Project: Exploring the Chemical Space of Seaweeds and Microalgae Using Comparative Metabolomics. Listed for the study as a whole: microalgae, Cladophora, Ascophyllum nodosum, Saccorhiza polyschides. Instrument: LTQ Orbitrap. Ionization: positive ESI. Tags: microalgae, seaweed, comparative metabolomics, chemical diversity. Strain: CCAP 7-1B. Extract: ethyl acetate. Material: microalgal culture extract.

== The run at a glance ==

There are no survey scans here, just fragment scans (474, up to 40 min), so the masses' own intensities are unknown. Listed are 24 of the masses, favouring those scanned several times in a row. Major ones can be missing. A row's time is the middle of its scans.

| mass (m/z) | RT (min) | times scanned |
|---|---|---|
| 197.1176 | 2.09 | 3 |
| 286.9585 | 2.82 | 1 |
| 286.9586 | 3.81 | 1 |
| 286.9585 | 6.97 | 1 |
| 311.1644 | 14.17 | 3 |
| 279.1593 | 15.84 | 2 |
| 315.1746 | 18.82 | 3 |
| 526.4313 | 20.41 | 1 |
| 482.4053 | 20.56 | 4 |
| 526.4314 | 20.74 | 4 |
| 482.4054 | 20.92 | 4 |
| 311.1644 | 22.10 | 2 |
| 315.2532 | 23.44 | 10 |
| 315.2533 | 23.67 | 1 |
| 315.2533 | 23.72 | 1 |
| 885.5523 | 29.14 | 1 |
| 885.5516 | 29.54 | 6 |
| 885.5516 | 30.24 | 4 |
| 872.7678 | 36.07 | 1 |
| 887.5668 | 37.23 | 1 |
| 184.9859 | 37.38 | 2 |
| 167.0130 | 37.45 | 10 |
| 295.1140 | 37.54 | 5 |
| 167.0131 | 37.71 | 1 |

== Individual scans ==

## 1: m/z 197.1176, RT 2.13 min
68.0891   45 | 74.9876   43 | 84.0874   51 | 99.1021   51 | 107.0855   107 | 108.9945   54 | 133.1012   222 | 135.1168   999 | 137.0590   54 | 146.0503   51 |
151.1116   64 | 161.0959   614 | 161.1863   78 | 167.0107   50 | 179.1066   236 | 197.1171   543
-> C11H16O3, [M+H]+: Loliolide or an isomer (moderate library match). CC1(C)CC(O)CC2(C)OC(=O)C=C12.
Fragment ions:
- 107.0855 C8H11+
- 133.1012 C10H13+
- 135.1168 C10H15+
- 137.0590 C8H9O2+
- 151.1116 C10H15O+
- 161.0959 C11H13O+
- 179.1066 C11H15O2+
- 197.1171 C11H17O3+ (precursor)

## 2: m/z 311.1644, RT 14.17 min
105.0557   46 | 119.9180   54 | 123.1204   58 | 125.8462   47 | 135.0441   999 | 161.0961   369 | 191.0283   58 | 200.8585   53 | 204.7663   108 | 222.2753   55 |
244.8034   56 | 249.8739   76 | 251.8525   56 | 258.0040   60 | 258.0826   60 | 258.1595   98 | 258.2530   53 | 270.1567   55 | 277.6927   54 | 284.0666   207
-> Likely Avobenzone, COc1ccc(C(=O)CC(=O)c2ccc(C(C)(C)C)cc2)cc1 (C20H22O3, [M+H]+). A better scan would help confirm this.
Fragment ions:
- 135.0441 C8H7O2+ methylenedioxybenzyl or methoxybenzoyl
- 161.0961 C11H13O+ (*C(=O)c1ccc(C(C)(C)C)cc1)
Structure candidates for C20H22O3 [M+H]+, most likely first:
- 0.84 Avobenzone, COc1ccc(C(=O)CC(=O)c2ccc(C(C)(C)C)cc2)cc1
- 0.16 not listed

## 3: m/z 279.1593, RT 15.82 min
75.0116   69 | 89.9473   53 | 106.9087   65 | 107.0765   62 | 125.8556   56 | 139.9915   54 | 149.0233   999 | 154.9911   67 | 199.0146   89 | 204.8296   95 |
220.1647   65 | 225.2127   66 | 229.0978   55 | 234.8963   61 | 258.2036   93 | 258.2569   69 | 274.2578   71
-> Ion C16H23O4+, likely [M+H]+ of C16H22O4; structure open.
Fragment ions:
- 149.0233 C8H5O3+
Structure candidates for C16H22O4 [M+H]+, most likely first:
- 0.04 Diisobutyl phthalate, CC(C)COC(=O)c1ccccc1C(=O)OCC(C)C
- 0.04 Octyl hydrogen phthalate, CCCCCCCCOC(=O)c1ccccc1C(=O)O
- 0.03 Dibutyl phthalate, CCCCOC(=O)c1ccccc1C(=O)OCCCC
- 0.89 not listed

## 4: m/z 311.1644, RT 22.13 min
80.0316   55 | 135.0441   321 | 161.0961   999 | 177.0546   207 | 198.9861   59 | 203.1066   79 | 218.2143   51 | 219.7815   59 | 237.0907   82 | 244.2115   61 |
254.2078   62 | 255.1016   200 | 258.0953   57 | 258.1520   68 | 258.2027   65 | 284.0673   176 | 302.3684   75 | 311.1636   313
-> [M+H]+ of C20H22O3; best candidate, uncertain: Avobenzone, COc1ccc(C(=O)CC(=O)c2ccc(C(C)(C)C)cc2)cc1.
Fragment ions:
- 135.0441 C8H7O2+
- 161.0961 C11H13O+
- 177.0546 C10H9O3+
- 203.1066 C13H15O2+
- 237.0907 C16H13O2+
- 255.1016 C16H15O3+
- 311.1636 C20H23O3+ (precursor)
Structure candidates for C20H22O3 [M+H]+, most likely first:
- 0.67 Avobenzone, COc1ccc(C(=O)CC(=O)c2ccc(C(C)(C)C)cc2)cc1
- 0.04 1-(4-tert-butylphenyl)-3-(3-methoxyphenyl)propane-1,3-dione, COc1cccc(C(=O)CC(=O)c2ccc(C(C)(C)C)cc2)c1
- 0.29 not listed

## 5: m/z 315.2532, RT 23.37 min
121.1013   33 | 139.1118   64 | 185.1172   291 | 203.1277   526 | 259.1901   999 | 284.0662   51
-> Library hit: Dibutyl sebacate; C18H34O4; [M+H]+; CCCCOC(=O)CCCCCCCCC(=O)OCCCC.
Fragment ions:
- 121.1013 C9H13+
- 139.1118 C9H15O+
- 185.1172 C10H17O3+
- 203.1277 C10H19O4+
- 259.1901 C14H27O4+ (*OC(=O)CCCCCCCCC(=O)OCCCC)

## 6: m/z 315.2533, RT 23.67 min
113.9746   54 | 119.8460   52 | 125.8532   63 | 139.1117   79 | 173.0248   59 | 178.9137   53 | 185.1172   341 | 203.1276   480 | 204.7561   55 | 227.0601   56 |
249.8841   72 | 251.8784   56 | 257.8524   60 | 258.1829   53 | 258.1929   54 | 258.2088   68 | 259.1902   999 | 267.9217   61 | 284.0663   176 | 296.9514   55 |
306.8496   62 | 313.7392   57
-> Tentatively Dibutyl sebacate, CCCCOC(=O)CCCCCCCCC(=O)OCCCC or a related isomer (C18H34O4, [M+H]+). A better scan would help confirm this.
Fragment ions:
- 139.1117 C9H15O+
- 185.1172 C10H17O3+
- 203.1276 C10H19O4+
- 259.1902 C14H27O4+
Structure candidates for C18H34O4 [M+H]+, most likely first:
- 0.35 Dibutyl sebacate, CCCCOC(=O)CCCCCCCCC(=O)OCCCC
- 0.03 10-octoxy-10-oxodecanoic acid, CCCCCCCCOC(=O)CCCCCCCCC(=O)O
- 0.62 not listed

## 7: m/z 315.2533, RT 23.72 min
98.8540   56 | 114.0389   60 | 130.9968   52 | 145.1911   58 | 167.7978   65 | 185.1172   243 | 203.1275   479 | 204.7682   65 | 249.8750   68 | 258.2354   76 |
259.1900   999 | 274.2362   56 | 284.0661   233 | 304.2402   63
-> [M+H]+ of C18H34O4; best candidate, uncertain: Dibutyl sebacate, CCCCOC(=O)CCCCCCCCC(=O)OCCCC. A better scan would help confirm this.
Fragment ions:
- 185.1172 C10H17O3+
- 203.1275 C10H19O4+
- 259.1900 C14H27O4+
Structure candidates for C18H34O4 [M+H]+, most likely first:
- 0.54 Dibutyl sebacate, CCCCOC(=O)CCCCCCCCC(=O)OCCCC
- 0.46 not listed

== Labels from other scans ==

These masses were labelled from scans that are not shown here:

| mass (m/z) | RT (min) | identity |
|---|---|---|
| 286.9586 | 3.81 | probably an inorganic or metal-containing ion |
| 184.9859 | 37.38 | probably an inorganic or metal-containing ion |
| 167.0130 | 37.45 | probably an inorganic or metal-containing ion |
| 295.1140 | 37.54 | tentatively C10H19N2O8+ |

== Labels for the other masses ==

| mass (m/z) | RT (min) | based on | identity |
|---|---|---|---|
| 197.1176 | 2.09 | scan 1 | tentatively Loliolide or an isomer, C11H16O3 [M+H]+ |
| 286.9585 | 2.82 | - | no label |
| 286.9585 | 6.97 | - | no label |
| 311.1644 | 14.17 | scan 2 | likely Avobenzone, C20H22O3 [M+H]+ |
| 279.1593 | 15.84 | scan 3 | probably C16H22O4 [M+H]+ |
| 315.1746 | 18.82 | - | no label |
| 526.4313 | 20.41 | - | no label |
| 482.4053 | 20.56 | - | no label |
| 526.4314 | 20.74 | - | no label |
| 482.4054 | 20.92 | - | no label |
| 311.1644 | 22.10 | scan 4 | tentatively Avobenzone, C20H22O3 [M+H]+ |
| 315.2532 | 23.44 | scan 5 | putatively Dibutyl sebacate, C18H34O4 [M+H]+, usually a lab contaminant |
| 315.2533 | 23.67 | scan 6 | tentatively Dibutyl sebacate or an isomer, C18H34O4 [M+H]+, usually a lab contaminant |
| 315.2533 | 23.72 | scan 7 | tentatively Dibutyl sebacate, C18H34O4 [M+H]+, usually a lab contaminant |
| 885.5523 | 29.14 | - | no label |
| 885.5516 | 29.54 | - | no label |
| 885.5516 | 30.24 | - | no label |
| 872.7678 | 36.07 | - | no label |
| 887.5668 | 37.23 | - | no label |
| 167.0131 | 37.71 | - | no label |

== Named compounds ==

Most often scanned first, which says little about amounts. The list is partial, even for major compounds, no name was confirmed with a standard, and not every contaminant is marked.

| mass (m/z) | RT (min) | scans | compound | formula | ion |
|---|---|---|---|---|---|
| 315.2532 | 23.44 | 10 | putatively Dibutyl sebacate, usually a lab contaminant | C18H34O4 | [M+H]+ |
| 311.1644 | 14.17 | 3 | likely Avobenzone | C20H22O3 | [M+H]+ |
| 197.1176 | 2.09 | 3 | tentatively Loliolide or an isomer | C11H16O3 | [M+H]+ |